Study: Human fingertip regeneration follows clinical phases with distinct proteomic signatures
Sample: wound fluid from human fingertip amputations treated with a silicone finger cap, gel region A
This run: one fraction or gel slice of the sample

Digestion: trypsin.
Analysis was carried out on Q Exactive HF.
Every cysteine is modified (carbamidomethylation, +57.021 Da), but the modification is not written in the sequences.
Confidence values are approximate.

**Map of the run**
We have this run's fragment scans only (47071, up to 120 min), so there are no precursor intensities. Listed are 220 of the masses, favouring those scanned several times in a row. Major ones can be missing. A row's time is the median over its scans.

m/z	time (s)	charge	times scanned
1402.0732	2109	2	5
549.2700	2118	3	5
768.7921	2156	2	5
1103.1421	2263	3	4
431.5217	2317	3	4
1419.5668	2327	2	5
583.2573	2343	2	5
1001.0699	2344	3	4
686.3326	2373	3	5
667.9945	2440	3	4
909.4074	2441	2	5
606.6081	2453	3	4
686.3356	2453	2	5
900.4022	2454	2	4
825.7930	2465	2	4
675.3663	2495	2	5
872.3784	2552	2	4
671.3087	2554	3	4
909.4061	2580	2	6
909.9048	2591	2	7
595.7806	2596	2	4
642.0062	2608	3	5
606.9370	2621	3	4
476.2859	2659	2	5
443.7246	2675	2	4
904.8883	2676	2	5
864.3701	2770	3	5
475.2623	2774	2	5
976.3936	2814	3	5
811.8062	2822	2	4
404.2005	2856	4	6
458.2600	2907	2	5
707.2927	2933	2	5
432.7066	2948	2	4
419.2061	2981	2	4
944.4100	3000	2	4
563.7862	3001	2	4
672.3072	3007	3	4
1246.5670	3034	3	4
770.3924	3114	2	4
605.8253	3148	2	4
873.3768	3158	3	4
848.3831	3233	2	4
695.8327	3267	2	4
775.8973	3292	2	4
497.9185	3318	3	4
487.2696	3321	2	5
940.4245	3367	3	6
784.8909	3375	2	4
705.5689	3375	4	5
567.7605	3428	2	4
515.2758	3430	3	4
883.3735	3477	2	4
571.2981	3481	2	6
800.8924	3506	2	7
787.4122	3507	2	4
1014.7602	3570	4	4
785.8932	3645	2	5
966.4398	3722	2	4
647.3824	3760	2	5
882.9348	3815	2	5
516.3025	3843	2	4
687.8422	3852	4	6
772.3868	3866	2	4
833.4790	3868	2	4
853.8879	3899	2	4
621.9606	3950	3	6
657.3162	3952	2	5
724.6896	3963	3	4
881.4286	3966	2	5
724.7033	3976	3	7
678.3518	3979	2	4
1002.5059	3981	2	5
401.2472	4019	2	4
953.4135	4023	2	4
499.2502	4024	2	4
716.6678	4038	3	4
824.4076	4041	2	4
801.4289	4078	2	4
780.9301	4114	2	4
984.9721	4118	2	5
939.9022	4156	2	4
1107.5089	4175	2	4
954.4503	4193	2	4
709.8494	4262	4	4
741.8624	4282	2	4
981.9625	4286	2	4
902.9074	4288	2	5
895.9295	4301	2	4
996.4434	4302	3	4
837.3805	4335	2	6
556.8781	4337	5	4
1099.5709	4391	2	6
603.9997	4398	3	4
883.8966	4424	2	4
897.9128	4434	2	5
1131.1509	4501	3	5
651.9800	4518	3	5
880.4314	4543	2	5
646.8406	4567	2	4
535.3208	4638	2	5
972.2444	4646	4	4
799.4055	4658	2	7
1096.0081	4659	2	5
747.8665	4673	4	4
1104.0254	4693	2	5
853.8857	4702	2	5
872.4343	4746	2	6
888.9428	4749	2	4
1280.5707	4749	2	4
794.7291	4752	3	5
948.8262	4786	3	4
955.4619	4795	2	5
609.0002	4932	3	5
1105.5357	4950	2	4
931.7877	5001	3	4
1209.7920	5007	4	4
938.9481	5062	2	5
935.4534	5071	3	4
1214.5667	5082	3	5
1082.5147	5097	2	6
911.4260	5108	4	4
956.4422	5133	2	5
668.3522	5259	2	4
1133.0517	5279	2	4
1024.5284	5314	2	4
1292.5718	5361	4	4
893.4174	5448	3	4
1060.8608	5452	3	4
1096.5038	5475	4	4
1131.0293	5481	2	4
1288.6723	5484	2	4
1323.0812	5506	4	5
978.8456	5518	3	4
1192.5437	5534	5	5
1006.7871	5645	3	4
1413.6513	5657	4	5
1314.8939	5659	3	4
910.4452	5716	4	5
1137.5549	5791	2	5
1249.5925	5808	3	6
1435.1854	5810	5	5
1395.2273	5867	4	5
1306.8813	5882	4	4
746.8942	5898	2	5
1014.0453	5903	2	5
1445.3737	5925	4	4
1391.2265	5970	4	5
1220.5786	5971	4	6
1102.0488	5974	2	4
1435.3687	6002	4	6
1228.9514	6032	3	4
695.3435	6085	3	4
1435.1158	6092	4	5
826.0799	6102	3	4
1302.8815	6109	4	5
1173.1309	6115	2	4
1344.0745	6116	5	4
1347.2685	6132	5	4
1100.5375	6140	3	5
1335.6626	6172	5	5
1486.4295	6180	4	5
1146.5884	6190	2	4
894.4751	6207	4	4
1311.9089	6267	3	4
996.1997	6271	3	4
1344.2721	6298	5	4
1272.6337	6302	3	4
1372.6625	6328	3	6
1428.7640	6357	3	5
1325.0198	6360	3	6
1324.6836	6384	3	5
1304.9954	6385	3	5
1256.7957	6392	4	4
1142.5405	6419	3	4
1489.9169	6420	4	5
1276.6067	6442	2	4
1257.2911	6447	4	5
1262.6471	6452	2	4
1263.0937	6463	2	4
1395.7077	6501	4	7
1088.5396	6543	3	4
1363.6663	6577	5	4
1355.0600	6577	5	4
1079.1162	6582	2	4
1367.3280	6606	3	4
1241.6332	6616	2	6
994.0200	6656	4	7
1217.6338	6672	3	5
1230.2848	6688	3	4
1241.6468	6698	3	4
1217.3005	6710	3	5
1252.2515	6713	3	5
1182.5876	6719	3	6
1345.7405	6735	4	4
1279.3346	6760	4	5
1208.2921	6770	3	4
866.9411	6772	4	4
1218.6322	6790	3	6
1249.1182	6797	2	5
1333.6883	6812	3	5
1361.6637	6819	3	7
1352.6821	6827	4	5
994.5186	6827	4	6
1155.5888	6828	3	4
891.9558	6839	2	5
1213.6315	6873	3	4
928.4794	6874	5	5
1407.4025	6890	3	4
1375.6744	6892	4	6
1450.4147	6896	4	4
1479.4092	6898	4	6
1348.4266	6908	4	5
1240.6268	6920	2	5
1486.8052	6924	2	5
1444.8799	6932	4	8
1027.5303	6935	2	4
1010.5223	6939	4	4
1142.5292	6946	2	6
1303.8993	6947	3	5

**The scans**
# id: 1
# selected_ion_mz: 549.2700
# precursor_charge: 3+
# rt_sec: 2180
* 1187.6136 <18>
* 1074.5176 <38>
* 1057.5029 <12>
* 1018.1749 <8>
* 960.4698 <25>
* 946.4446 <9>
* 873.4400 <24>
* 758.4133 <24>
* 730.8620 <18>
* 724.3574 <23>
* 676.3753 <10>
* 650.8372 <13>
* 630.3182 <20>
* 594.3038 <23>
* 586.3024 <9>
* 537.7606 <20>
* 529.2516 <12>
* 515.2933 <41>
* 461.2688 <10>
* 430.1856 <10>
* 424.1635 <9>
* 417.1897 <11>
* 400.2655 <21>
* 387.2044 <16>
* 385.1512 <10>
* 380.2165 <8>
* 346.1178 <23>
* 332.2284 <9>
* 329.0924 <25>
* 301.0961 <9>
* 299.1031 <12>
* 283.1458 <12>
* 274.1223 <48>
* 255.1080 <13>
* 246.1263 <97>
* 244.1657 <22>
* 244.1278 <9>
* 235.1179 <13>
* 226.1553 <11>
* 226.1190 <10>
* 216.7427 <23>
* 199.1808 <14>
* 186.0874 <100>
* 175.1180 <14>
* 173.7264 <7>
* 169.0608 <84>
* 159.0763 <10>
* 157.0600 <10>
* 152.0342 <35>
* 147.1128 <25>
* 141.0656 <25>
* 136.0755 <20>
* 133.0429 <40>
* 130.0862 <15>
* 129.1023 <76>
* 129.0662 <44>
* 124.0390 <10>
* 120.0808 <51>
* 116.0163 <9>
Proposed peptide: GQCIINSN[+0.9840]KDDRPK
ID confidence: 99%
Annotated peaks: 129.1023 [y1-H2O], 130.0862 [y1-NH3], 133.0429 [immonium C(cam)], 147.1128 [y1], 169.0608 [b2-NH3], 186.0874 [b2], 226.1553 [y2-H2O], 244.1278 [internal N[+0.9840]K], 244.1657 [y2], 246.1263 [internal CI-CO], 274.1223 [internal CI], 329.0924 [b3-NH3], 346.1178 [b3], 387.2044 [internal CII], 400.2655 [y3], 515.2933 [y4], 529.2516 [y9-NH3++], 537.7606 [y9++], 594.3038 [y10++], 630.3182 [y5], 730.8620 [y12++], 758.4133 [y6], 873.4400 [y7], 960.4698 [y8], 1074.5176 [y9], 1187.6136 [y10]

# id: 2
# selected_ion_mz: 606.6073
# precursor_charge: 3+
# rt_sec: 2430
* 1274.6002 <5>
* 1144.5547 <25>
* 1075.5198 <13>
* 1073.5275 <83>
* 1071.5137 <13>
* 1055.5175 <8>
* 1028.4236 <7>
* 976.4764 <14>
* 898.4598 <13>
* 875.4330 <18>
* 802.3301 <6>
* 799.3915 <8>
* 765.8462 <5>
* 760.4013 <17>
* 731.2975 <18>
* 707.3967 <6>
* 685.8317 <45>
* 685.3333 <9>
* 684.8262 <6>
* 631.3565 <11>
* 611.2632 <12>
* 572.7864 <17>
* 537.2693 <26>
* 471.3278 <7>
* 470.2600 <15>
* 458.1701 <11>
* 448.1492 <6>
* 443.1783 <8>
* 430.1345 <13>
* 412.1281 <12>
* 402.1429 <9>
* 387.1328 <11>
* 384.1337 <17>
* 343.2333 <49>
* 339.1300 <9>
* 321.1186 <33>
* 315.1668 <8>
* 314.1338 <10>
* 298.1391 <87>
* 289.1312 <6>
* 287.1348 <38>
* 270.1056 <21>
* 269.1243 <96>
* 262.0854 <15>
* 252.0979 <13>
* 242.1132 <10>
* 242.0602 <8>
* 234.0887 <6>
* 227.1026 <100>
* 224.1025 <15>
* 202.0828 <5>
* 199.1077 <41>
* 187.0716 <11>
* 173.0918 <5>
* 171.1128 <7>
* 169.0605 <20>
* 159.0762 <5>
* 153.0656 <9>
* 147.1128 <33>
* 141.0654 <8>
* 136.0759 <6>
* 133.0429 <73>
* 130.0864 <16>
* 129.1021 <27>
Proposed peptide: EGTCPEAPTDECKPVK
ID confidence: 99%
Annotated peaks: 129.1021 [y1-H2O], 130.0864 [y1-NH3], 133.0429 [immonium C(cam)], 147.1128 [y1], 159.0762 [a2], 169.0605 [b2-H2O], 187.0716 [b2], 270.1056 [b3-H2O], 298.1391 [internal PEA], 314.1338 [internal PTD], 343.2333 [y3], 387.1328 [internal CPE], 430.1345 [b4-H2O], 443.1783 [internal PTDE], 448.1492 [b4], 458.1701 [internal CPEA], 471.3278 [y4], 537.2693 [y9++], 572.7864 [y10++], 611.2632 [internal PEAPTD], 631.3565 [y5], 685.8317 [y12++], 731.2975 [internal PTDECK], 760.4013 [y6], 765.8462 [y13++], 875.4330 [y7], 976.4764 [y8], 1055.5175 [y9-H2O], 1073.5275 [y9], 1144.5547 [y10]

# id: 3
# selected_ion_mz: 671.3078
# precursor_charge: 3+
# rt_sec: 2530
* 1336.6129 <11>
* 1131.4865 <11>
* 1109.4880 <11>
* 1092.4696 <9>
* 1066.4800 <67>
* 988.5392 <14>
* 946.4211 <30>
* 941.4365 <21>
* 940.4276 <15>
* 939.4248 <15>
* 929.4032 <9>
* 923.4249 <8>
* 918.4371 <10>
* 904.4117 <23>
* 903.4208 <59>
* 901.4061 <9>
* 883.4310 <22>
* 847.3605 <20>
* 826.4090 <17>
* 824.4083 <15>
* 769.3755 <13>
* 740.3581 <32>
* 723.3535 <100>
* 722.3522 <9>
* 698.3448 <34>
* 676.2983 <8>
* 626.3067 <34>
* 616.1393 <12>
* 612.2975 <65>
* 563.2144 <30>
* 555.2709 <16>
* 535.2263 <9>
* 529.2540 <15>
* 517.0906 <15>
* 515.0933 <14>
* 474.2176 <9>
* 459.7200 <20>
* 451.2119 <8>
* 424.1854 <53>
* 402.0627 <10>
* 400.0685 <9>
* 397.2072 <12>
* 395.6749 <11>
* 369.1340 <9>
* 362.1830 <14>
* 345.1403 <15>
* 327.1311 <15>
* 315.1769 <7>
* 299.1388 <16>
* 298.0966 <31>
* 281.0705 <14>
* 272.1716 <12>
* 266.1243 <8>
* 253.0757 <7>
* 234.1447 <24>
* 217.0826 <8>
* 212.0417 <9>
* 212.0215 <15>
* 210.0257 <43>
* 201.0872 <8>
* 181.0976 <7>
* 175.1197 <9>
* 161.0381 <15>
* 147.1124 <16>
Proposed peptide: CHAGHLNGVYYQGGTYSK
ID confidence: 99%
Annotated peaks: 147.1124 [y1], 234.1447 [y2], 266.1243 [internal HAG], 298.0966 [b2], 299.1388 [internal YY-CO], 327.1311 [internal YY], 369.1340 [b3], 395.6749 [b7++], 397.2072 [y3], 424.1854 [b8++], 555.2709 [y5], 563.2144 [b5], 612.2975 [y6], 676.2983 [b6], 722.3522 [y7-H2O], 740.3581 [y7], 847.3605 [b8], 903.4208 [y8], 918.4371 [a9], 929.4032 [b9-NH3], 946.4211 [b9], 1066.4800 [y9], 1092.4696 [b10-NH3], 1109.4880 [b10], 1336.6129 [y12]

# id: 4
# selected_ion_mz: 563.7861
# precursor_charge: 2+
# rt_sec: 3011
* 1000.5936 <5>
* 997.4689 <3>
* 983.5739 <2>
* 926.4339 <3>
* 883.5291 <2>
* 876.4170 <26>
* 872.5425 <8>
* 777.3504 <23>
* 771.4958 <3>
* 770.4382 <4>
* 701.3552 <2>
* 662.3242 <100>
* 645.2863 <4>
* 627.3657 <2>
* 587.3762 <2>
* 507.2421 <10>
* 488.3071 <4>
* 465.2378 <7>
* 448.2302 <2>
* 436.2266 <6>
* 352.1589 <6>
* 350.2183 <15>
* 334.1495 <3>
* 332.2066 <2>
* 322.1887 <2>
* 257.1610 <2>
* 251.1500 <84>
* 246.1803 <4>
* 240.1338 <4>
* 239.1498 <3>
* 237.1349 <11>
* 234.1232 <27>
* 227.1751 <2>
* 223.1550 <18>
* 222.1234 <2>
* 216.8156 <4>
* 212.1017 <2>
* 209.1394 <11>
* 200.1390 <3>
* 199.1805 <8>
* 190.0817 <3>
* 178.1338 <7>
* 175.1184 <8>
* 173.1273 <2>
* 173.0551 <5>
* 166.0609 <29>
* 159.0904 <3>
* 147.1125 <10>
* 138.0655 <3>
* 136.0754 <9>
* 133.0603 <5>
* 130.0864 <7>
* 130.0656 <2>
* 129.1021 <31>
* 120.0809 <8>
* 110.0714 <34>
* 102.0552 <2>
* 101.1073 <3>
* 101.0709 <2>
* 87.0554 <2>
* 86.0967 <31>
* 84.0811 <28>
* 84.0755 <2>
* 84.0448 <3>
Proposed peptide: LHVDPENFR
ID confidence: 99%
Annotated peaks: 84.0448 [immonium E-H2O], 86.0967 [immonium L/I], 87.0554 [immonium N], 102.0552 [immonium E], 110.0714 [immonium H], 120.0809 [immonium F], 175.1184 [y1], 209.1394 [internal HV-CO], 223.1550 [a2], 237.1349 [internal HV], 251.1500 [b2], 322.1887 [y2], 332.2066 [b3-H2O], 350.2183 [b3], 352.1589 [internal HVD], 436.2266 [y3], 507.2421 [y8++], 662.3242 [y5], 777.3504 [y6], 876.4170 [y7]

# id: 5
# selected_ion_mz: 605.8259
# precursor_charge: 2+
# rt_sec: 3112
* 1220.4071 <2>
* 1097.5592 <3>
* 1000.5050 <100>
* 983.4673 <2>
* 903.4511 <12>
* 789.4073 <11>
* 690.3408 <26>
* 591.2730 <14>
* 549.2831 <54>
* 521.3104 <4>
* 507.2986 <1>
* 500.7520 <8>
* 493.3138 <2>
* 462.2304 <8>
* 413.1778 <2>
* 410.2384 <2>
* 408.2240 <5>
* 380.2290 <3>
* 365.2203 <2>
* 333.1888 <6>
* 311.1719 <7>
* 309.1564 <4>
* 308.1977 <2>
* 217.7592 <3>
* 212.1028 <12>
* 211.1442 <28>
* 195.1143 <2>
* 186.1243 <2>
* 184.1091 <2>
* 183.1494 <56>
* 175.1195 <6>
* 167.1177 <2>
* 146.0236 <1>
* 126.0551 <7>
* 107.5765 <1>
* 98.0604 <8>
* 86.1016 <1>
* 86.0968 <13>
Proposed peptide: LPPNVVEESAR
ID confidence: 99%
Annotated peaks: 86.0968 [immonium L/I], 167.1177 [internal PP-CO], 175.1195 [y1], 183.1494 [a2], 184.1091 [internal PN-CO], 195.1143 [internal PP], 211.1442 [b2], 212.1028 [internal PN], 308.1977 [b3], 309.1564 [internal PPN], 311.1719 [internal PNV], 333.1888 [y3], 408.2240 [internal PPNV], 410.2384 [internal PNVV], 462.2304 [y4], 493.3138 [a5], 500.7520 [y9++], 521.3104 [b5], 549.2831 [y10++], 591.2730 [y5], 690.3408 [y6], 789.4073 [y7], 903.4511 [y8], 1000.5050 [y9], 1097.5592 [y10]

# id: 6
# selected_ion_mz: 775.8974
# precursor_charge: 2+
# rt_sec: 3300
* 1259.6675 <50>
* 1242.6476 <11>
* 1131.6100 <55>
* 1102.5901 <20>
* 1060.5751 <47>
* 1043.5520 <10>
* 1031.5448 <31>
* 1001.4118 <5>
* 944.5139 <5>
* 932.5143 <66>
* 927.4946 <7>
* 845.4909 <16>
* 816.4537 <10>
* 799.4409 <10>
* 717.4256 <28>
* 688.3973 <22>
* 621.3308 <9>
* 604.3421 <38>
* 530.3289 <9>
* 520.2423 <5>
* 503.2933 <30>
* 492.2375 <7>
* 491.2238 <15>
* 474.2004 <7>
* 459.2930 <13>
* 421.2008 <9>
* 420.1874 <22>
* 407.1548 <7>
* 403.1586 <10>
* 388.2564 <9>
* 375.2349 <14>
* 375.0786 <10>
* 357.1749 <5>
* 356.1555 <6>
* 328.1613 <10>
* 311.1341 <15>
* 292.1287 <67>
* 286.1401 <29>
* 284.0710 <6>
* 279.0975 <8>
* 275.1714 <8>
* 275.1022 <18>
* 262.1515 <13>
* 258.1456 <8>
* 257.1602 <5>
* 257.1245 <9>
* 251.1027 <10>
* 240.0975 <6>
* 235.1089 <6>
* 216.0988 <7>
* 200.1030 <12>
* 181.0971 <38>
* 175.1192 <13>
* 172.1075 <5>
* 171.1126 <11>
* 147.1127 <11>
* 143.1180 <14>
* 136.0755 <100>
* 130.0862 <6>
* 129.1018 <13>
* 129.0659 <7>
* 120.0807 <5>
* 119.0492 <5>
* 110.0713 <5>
Proposed peptide: GLDYASQQGTAALQK
ID confidence: 99%
Annotated peaks: 129.1018 [y1-H2O], 130.0862 [y1-NH3], 136.0755 [immonium Y], 143.1180 [a2], 147.1127 [y1], 171.1126 [b2], 257.1602 [y2-H2O], 258.1456 [a3], 275.1714 [y2], 286.1401 [b3], 388.2564 [y3], 459.2930 [y4], 520.2423 [b5], 530.3289 [y5], 688.3973 [y7], 816.4537 [y8], 927.4946 [y9-NH3], 944.5139 [y9], 1031.5448 [y10], 1102.5901 [y11]

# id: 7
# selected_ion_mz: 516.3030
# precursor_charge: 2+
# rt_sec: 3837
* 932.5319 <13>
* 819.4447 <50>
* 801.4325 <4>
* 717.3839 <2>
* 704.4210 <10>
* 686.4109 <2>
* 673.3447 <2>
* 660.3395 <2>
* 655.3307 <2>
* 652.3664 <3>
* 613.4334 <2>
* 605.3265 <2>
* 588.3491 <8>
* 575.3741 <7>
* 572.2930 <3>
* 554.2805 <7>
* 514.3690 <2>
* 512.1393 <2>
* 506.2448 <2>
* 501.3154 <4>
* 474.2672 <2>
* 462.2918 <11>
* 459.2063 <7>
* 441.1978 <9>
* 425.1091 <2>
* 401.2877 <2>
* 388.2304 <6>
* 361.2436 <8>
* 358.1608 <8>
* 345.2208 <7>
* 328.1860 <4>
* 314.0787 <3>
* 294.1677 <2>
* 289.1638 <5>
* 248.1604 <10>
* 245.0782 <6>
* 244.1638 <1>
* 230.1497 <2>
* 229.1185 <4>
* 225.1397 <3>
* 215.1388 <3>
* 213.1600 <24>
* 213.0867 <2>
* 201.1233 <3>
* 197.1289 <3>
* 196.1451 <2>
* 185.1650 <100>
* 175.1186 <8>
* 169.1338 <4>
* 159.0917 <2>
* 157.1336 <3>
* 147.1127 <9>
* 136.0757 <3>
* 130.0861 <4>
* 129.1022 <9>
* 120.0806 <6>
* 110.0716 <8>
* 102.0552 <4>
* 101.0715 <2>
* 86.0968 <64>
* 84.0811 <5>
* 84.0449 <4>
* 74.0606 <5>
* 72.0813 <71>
Proposed peptide: VLDELTLTK
ID confidence: 99%
Annotated peaks: 72.0813 [immonium V], 74.0606 [immonium T], 84.0449 [immonium E-H2O], 84.0811 [immonium K-NH3], 86.0968 [immonium L/I], 102.0552 [immonium E], 129.1022 [y1-H2O], 130.0861 [y1-NH3], 147.1127 [y1], 185.1650 [a2], 197.1289 [internal LT-H2O], 201.1233 [internal LD-CO], 213.1600 [b2], 215.1388 [internal LT], 229.1185 [internal LD], 230.1497 [y2-H2O], 245.0782 [internal DE], 248.1604 [y2], 328.1860 [b3], 358.1608 [internal LDE], 361.2436 [y3], 459.2063 [internal DELT], 462.2918 [y4], 575.3741 [y5], 686.4109 [y6-H2O], 704.4210 [y6], 801.4325 [y7-H2O], 819.4447 [y7], 932.5319 [y8]

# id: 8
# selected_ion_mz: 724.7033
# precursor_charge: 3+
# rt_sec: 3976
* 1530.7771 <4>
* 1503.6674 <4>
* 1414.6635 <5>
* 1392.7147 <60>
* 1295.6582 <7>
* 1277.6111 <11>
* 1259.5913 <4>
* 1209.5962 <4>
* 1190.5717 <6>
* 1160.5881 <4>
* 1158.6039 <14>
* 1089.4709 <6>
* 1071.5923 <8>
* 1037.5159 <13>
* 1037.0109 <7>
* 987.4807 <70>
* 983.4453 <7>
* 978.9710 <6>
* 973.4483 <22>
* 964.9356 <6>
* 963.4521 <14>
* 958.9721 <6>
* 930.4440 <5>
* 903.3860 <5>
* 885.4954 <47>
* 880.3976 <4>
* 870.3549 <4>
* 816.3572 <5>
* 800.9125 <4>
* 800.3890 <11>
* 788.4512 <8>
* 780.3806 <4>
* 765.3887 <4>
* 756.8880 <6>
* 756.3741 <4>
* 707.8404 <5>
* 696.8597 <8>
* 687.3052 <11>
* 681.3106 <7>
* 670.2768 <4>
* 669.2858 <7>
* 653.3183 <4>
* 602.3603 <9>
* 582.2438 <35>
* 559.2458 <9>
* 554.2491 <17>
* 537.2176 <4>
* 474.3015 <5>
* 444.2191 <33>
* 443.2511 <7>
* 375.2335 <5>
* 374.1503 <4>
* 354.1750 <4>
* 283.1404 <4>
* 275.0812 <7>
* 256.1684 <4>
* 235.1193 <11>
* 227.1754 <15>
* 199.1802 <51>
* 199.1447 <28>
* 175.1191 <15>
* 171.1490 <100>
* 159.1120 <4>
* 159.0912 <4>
Proposed peptide: VVGGCVAHPHSWPWQVSLR
ID confidence: 99%
Annotated peaks: 159.0912 [immonium W], 171.1490 [a2], 175.1191 [y1], 199.1447 [b2], 235.1193 [internal HP], 256.1684 [b3], 275.0812 [internal GGC], 374.1503 [internal VGGC], 375.2335 [y3], 443.2511 [y7++], 474.3015 [y4], 602.3603 [y5], 696.8597 [y11++], 756.3741 [y12-H2O++], 756.8880 [y12-NH3++], 765.3887 [y12++], 780.3806 [b8], 788.4512 [y6], 800.9125 [y13++], 885.4954 [y7], 930.4440 [y15++], 958.9721 [y16++], 978.9710 [y17-NH3++], 987.4807 [y17++], 1037.0109 [y18++], 1037.5159 [y18++ iso1], 1158.6039 [y9], 1295.6582 [y10], 1392.7147 [y11]

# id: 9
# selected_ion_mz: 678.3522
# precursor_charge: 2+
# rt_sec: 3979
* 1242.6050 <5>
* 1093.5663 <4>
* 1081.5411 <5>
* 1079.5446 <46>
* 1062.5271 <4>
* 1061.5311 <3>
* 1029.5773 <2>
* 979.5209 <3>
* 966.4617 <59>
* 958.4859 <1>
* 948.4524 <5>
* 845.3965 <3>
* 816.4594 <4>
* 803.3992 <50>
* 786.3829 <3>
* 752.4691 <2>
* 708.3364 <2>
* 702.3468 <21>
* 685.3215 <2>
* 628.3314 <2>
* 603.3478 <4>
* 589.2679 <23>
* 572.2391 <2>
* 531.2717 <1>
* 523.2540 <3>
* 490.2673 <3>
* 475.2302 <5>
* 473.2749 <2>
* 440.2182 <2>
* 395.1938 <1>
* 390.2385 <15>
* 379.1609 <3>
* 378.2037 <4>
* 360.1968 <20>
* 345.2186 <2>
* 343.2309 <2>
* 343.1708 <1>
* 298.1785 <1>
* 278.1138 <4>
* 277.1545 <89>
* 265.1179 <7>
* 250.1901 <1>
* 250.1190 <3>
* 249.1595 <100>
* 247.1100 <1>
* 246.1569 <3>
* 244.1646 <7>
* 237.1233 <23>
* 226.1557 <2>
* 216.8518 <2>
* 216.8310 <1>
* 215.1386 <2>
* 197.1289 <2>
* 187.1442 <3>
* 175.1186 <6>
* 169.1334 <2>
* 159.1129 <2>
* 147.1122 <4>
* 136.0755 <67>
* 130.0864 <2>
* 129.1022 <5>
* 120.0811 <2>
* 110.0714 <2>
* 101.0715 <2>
Proposed peptide: IYLYTLNDNAR
ID confidence: 99%
Annotated peaks: 136.0755 [immonium Y], 175.1186 [y1], 187.1442 [internal TL-CO], 197.1289 [internal TL-H2O], 215.1386 [internal TL], 237.1233 [internal YT-CO], 246.1569 [y2], 249.1595 [a2], 265.1179 [internal YT], 277.1545 [b2], 343.1708 [y3-NH3], 360.1968 [y3], 378.2037 [internal LYT], 390.2385 [b3], 440.2182 [internal YLY], 475.2302 [y4], 531.2717 [y9-H2O++], 572.2391 [y5-NH3], 589.2679 [y5], 685.3215 [y6-NH3], 702.3468 [y6], 803.3992 [y7], 948.4524 [y8-H2O], 966.4617 [y8], 1061.5311 [y9-H2O], 1062.5271 [y9-NH3], 1079.5446 [y9], 1242.6050 [y10]

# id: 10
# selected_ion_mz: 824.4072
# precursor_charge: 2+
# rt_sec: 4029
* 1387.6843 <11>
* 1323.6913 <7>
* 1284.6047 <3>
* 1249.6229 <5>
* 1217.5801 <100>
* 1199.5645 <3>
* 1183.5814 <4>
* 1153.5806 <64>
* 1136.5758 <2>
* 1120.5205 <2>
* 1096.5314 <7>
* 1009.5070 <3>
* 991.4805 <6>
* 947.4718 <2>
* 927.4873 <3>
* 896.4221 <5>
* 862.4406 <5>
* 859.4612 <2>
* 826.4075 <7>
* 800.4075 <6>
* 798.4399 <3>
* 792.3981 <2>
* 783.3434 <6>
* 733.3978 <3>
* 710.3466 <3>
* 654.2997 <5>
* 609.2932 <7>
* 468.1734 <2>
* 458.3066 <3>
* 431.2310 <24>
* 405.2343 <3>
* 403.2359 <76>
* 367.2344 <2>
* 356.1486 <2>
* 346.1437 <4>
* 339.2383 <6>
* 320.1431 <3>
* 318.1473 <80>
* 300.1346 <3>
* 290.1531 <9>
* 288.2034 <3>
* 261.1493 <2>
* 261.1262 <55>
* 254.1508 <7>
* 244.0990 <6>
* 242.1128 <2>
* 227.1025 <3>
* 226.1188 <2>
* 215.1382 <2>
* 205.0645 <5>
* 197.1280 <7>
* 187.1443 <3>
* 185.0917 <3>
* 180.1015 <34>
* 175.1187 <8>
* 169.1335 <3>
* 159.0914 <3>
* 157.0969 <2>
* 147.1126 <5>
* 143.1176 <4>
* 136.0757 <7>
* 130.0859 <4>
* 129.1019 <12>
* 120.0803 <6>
Proposed peptide: IM[+15.9949]GIPEEEQM[+15.9949]GLLR
ID confidence: 99%
Annotated peaks: 175.1187 [y1], 197.1280 [b2-CH4SO], 205.0645 [internal M[+15.9949]G], 227.1025 [internal PE], 254.1508 [b3-CH4SO], 261.1262 [b2], 288.2034 [y2], 290.1531 [a3], 300.1346 [b3-H2O], 318.1473 [b3], 367.2344 [b4-CH4SO], 403.2359 [a4], 431.2310 [b4], 458.3066 [y4], 609.2932 [y10++], 733.3978 [y6], 798.4399 [y7-CH4SO], 862.4406 [y7], 927.4873 [y8-CH4SO], 991.4805 [y8], 1120.5205 [y9], 1153.5806 [y10-CH4SO], 1199.5645 [y10-H2O], 1217.5801 [y10], 1323.6913 [y12-CH4SO], 1387.6843 [y12]

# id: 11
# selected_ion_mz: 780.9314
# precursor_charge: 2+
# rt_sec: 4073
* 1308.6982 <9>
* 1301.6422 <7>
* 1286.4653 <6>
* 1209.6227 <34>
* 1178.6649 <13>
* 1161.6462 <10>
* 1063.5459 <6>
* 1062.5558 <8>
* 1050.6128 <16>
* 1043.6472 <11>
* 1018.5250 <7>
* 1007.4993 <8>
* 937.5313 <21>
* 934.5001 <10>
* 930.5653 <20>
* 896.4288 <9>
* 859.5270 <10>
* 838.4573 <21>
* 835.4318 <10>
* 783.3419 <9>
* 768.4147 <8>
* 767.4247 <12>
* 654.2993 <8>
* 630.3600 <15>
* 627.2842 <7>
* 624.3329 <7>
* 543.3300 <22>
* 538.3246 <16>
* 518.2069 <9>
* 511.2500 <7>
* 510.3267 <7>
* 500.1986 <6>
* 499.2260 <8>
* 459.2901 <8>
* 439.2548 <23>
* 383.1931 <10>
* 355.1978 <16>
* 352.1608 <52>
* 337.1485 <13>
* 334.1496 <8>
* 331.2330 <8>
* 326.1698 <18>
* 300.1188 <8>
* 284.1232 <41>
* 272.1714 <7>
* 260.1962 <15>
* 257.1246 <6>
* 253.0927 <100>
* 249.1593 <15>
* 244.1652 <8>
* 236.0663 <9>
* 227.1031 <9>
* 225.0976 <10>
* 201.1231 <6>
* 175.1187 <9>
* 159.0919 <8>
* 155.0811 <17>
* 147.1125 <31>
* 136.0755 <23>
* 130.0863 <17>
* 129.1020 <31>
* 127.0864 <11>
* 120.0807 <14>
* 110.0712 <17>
Proposed peptide: GPEVQLVAHSPWLK
ID confidence: 99%
Annotated peaks: 110.0712 [immonium H], 127.0864 [a2], 129.1020 [y1-H2O], 130.0863 [y1-NH3], 147.1125 [y1], 155.0811 [b2], 159.0919 [immonium W], 260.1962 [y2], 284.1232 [b3], 326.1698 [internal PEV], 355.1978 [a4], 383.1931 [b4], 511.2500 [b5], 543.3300 [y4], 624.3329 [b6], 630.3600 [y5], 767.4247 [y6], 838.4573 [y7], 937.5313 [y8], 1018.5250 [b10], 1050.6128 [y9], 1161.6462 [y10-NH3], 1178.6649 [y10]

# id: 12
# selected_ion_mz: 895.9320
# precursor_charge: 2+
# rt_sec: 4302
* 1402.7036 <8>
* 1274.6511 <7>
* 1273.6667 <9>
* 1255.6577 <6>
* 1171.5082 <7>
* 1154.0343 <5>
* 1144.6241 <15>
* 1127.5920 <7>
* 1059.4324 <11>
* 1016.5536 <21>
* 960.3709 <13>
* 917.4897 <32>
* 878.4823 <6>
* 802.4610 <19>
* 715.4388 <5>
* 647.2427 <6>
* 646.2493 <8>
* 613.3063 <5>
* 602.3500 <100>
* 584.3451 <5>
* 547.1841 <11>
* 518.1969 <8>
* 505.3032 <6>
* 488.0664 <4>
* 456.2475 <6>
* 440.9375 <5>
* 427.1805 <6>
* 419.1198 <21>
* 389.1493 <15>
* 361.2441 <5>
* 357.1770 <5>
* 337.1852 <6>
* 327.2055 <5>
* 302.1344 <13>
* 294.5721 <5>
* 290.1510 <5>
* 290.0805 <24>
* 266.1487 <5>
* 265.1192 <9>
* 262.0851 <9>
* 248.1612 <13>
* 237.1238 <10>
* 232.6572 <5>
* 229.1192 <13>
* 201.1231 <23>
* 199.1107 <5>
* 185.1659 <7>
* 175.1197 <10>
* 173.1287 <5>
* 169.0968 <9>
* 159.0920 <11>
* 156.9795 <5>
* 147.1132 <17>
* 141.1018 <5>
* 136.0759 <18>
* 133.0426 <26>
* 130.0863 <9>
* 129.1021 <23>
Proposed peptide: DICEEQVN[+0.9840]SLPGSITK
ID confidence: 99%
Annotated peaks: 129.1021 [y1-H2O], 130.0863 [y1-NH3], 133.0426 [immonium C(cam)], 147.1132 [y1], 201.1231 [a2], 229.1192 [b2], 248.1612 [y2], 262.0851 [internal CE-CO], 290.0805 [internal CE], 302.1344 [internal VN[+0.9840]S], 357.1770 [internal EQV], 361.2441 [y3], 389.1493 [b3], 456.2475 [internal PGSIT], 505.3032 [y5], 518.1969 [b4], 547.1841 [internal CEEQ], 584.3451 [y6-H2O], 602.3500 [y6], 647.2427 [b5], 715.4388 [y7], 802.4610 [y8], 917.4897 [y9], 1016.5536 [y10], 1127.5920 [y11-NH3], 1144.6241 [y11], 1171.5082 [b10-H2O], 1255.6577 [y12-H2O], 1273.6667 [y12], 1402.7036 [y13]

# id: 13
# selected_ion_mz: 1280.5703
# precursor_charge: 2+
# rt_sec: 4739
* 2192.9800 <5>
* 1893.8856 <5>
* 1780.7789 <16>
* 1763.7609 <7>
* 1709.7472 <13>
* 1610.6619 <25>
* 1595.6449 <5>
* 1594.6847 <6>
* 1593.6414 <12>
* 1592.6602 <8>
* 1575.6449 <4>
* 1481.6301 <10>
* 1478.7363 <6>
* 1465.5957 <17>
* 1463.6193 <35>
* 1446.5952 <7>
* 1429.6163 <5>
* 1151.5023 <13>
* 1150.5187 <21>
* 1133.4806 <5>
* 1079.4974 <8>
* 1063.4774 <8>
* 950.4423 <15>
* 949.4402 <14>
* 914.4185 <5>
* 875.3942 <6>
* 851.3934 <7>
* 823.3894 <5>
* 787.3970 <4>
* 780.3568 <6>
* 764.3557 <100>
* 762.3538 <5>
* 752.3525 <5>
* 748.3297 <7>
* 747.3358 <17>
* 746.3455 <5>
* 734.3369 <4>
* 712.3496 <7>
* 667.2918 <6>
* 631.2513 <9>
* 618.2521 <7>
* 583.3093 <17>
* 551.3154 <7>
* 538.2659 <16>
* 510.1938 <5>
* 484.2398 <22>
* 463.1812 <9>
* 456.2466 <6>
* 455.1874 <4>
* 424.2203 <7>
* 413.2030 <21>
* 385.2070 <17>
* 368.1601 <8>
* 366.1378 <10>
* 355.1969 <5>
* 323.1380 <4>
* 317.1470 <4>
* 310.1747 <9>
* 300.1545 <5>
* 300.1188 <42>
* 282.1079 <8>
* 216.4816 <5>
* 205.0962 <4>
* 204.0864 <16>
Proposed peptide: GFYPSDISVEWESNGQPENNYK
ID confidence: 99%
Annotated peaks: 205.0962 [b2], 282.1079 [internal PSD-H2O], 300.1188 [internal PSD], 310.1747 [y2], 368.1601 [b3], 413.2030 [internal PSDI], 424.2203 [y3], 455.1874 [internal PENN], 463.1812 [internal YPSD], 538.2659 [y4], 618.2521 [internal PENNY], 667.2918 [y5], 746.3455 [y6-H2O], 747.3358 [y6-NH3], 762.3538 [b7-H2O], 764.3557 [y6], 780.3568 [b7], 875.3942 [y7-NH3], 949.4402 [y8], 950.4423 [y8 iso1], 1063.4774 [y9], 1133.4806 [y10-NH3], 1150.5187 [y10], 1594.6847 [y13], 1763.7609 [y15-NH3], 1780.7789 [y15], 1893.8856 [y16], 2192.9800 [y19]

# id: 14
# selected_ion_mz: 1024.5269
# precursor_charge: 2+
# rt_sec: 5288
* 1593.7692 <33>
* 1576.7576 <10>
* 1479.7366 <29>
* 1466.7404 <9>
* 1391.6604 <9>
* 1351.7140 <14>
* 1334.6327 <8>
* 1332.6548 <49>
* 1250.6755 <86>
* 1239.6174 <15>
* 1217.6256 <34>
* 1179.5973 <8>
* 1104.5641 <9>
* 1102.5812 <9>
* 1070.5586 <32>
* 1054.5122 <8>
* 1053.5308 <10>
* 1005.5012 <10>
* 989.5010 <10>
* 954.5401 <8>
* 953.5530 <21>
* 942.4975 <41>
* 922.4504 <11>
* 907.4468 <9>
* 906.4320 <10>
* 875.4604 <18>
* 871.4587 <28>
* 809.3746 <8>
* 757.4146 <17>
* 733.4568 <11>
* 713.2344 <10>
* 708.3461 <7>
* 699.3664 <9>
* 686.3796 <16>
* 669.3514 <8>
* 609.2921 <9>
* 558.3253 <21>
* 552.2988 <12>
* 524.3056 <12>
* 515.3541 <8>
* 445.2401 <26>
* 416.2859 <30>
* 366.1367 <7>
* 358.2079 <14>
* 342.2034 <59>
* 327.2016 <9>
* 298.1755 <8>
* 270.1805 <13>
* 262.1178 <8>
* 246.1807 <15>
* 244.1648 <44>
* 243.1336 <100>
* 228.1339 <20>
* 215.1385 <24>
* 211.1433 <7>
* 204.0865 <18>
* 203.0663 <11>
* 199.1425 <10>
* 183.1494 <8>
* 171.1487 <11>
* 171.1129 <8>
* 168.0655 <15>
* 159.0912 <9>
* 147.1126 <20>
Proposed peptide: LEVLNFDFQANAQLSNPK
ID confidence: 99%
Annotated peaks: 147.1126 [y1], 215.1385 [a2], 228.1339 [internal LN], 243.1336 [b2], 244.1648 [y2], 262.1178 [internal NF], 327.2016 [internal VLN], 342.2034 [b3], 358.2079 [y3], 445.2401 [y4], 552.2988 [b5-NH3], 558.3253 [y5], 669.3514 [y6-NH3], 686.3796 [y6], 699.3664 [b6-NH3], 757.4146 [y7], 871.4587 [y8], 942.4975 [y9], 1053.5308 [y10-NH3], 1070.5586 [y10], 1217.6256 [y11], 1332.6548 [y12], 1479.7366 [y13], 1593.7692 [y14]

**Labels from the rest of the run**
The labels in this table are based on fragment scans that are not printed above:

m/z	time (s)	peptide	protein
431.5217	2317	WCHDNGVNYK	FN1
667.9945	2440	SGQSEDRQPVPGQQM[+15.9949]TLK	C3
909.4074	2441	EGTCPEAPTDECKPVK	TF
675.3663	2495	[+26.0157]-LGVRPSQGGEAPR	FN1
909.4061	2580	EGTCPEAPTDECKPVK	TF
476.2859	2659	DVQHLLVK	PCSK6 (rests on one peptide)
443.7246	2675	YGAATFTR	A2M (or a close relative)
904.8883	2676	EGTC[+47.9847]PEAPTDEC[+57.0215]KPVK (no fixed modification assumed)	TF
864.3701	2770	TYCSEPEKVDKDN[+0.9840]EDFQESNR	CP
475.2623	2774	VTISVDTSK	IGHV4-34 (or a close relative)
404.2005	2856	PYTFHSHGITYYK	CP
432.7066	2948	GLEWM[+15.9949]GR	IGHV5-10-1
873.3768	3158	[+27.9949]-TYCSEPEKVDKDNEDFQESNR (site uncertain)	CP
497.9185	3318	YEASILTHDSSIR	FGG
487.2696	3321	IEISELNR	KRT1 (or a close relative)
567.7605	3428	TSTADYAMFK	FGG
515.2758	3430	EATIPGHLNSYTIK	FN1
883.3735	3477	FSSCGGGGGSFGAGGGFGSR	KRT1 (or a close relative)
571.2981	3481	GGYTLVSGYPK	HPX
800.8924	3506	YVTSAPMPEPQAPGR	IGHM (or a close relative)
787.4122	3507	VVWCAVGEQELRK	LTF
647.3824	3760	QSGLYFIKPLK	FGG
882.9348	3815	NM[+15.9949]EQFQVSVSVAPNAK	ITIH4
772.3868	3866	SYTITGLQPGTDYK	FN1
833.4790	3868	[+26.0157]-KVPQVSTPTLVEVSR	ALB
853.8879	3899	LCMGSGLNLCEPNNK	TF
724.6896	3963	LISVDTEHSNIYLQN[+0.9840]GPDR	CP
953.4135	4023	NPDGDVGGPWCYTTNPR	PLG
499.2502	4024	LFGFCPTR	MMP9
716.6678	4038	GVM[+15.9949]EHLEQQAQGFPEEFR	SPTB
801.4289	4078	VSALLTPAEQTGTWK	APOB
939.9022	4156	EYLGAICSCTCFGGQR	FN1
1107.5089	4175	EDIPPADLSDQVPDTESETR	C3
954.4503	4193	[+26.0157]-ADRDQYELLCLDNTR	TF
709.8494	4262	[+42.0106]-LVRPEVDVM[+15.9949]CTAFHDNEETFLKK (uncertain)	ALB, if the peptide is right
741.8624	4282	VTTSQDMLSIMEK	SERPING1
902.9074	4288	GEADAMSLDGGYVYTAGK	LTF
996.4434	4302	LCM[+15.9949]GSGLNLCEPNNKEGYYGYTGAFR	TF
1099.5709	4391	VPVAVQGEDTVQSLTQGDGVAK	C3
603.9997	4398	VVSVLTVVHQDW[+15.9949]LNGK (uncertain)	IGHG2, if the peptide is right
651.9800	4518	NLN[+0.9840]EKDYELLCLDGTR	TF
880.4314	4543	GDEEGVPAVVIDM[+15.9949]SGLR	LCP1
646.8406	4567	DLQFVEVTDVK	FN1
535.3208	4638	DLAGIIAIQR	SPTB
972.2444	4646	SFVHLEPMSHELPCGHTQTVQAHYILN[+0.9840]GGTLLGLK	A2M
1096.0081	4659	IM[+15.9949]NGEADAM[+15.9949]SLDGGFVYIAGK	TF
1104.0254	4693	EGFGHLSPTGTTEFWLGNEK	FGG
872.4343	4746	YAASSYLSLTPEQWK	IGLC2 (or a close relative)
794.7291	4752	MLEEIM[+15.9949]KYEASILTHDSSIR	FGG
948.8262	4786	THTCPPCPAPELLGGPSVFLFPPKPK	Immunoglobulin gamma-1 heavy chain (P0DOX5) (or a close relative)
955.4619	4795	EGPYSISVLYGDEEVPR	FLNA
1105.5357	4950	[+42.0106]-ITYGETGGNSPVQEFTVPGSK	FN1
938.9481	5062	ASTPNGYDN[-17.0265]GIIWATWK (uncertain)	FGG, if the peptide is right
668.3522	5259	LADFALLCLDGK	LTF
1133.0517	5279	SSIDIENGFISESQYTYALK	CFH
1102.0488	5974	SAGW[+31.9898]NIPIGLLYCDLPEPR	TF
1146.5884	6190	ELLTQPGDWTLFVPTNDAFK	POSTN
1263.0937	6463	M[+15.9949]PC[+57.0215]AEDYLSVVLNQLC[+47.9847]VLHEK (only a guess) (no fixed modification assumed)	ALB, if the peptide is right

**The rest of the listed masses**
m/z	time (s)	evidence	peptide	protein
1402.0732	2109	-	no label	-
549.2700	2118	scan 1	GQCIINSN[+0.9840]KDDRPK	AFM
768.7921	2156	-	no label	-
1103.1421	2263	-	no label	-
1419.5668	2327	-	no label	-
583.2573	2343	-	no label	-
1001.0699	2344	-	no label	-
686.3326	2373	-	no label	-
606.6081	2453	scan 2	EGTCPEAPTDECKPVK	TF
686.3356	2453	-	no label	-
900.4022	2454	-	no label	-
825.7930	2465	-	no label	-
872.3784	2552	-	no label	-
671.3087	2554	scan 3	CHAGHLNGVYYQGGTYSK	FGG
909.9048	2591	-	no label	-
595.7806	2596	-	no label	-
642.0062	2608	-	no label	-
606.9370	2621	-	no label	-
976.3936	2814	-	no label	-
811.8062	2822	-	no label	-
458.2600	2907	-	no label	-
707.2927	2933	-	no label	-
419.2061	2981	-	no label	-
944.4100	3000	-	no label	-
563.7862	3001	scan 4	LHVDPENFR	HBB (or a close relative)
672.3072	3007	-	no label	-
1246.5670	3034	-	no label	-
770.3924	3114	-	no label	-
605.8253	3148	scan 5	LPPNVVEESAR	A2M
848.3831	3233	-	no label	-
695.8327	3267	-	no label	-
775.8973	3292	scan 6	GLDYASQQGTAALQK	BPI
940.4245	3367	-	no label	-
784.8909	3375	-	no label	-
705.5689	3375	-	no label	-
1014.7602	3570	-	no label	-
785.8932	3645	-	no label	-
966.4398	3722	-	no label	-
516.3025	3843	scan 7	VLDELTLTK	KRT10 (or a close relative)
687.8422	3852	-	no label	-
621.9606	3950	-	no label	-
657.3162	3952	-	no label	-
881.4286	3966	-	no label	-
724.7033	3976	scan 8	VVGGCVAHPHSWPWQVSLR	PLG
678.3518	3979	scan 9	IYLYTLNDNAR	FN1
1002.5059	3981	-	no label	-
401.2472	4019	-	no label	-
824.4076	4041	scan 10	IM[+15.9949]GIPEEEQM[+15.9949]GLLR	MYH9
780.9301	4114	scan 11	GPEVQLVAHSPWLK	C4A (or a close relative)
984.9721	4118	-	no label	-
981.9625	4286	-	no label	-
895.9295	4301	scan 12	DICEEQVN[+0.9840]SLPGSITK	C3
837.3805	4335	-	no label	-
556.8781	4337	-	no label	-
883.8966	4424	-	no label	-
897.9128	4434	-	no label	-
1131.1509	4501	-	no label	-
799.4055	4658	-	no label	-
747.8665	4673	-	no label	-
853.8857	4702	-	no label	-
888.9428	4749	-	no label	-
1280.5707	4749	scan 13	GFYPSDISVEWESNGQPENNYK	IGHG2
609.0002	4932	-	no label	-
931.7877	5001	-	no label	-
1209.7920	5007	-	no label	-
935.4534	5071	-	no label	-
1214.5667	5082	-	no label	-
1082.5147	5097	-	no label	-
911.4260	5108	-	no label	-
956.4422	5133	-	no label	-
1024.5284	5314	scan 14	LEVLNFDFQANAQLSNPK	APOB
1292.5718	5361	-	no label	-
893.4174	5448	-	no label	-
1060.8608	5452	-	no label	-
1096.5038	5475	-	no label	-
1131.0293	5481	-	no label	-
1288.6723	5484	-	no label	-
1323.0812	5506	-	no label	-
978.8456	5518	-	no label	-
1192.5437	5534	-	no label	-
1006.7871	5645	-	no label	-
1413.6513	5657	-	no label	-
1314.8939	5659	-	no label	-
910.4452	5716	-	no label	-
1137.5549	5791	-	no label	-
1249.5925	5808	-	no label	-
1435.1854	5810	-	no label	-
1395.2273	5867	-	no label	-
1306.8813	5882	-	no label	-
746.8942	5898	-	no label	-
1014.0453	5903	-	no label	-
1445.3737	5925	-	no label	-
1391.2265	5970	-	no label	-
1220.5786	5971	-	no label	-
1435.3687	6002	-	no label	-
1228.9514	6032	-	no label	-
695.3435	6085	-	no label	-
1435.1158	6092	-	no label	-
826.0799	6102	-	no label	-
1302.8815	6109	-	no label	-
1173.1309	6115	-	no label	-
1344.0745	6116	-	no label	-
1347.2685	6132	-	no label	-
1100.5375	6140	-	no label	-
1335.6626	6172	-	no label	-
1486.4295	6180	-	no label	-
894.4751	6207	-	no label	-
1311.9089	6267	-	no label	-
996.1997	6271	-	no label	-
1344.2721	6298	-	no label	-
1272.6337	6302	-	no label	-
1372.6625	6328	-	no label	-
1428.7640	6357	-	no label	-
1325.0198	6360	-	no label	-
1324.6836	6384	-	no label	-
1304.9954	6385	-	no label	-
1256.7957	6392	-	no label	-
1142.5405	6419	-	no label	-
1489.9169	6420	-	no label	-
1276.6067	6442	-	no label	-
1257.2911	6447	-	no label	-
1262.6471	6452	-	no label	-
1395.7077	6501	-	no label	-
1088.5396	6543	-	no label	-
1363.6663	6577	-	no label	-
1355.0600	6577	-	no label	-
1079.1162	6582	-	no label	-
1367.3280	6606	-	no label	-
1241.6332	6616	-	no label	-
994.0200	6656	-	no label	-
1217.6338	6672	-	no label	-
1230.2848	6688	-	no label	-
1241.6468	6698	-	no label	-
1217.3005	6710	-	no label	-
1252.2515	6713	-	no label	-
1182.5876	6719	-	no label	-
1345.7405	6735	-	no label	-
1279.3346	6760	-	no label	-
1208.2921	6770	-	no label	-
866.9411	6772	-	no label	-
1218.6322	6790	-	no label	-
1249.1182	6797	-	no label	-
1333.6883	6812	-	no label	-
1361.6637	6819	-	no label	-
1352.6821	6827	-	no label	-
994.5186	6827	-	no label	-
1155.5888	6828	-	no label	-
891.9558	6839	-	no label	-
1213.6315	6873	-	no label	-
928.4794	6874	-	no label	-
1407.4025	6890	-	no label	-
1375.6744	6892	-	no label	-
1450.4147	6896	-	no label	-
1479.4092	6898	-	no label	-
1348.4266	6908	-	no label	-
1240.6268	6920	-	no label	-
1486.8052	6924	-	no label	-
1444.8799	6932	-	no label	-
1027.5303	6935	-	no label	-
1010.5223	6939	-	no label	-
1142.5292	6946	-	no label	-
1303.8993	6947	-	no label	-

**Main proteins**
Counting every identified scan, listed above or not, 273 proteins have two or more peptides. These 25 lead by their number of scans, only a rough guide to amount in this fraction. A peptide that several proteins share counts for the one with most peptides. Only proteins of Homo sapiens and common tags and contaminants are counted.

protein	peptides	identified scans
Alpha-2-macroglobulin (A2M, P01023)	182	1729
Albumin (ALB, P02768)	129	1329
Serotransferrin (TF, P02787)	125	1124
Fibrinogen gamma chain (FGG, P02679)	69	471
Apolipoprotein B-100 (APOB, P04114)	209	437
Complement C3 (C3, P01024)	109	391
Fibronectin (FN1, P02751)	104	361
Lactotransferrin (LTF, P02788)	63	349
Complement factor H (CFH, P08603)	79	295
Ceruloplasmin (CP, P00450)	70	280
Immunoglobulin gamma-1 heavy chain (P0DOX5)	42	255
Alpha-1-antitrypsin (SERPINA1, P01009)	34	145
Immunoglobulin heavy constant gamma 2 (IGHG2, P01859)	19	145
Plasminogen (PLG, P00747)	53	133
Spectrin alpha chain, erythrocytic 1 (SPTA1, P02549)	74	117
Spectrin beta chain, erythrocytic (SPTB, P11277)	73	115
Complement C4-A (C4A, P0C0L4) (or a close relative)	53	115
Immunoglobulin heavy constant mu (IGHM, P01871)	20	115
Myosin-9 (MYH9, P35579)	70	112
Complement C5 (C5, P01031)	59	104
Alpha-actinin-1 (ACTN1, P12814)	47	104
Plasma protease C1 inhibitor (SERPING1, P05155)	24	100
Hemopexin (HPX, P02790)	26	97
Matrix metalloproteinase-9 (MMP9, P14780)	36	85
Keratin, type II cytoskeletal 1 (KRT1, P04264)	33	77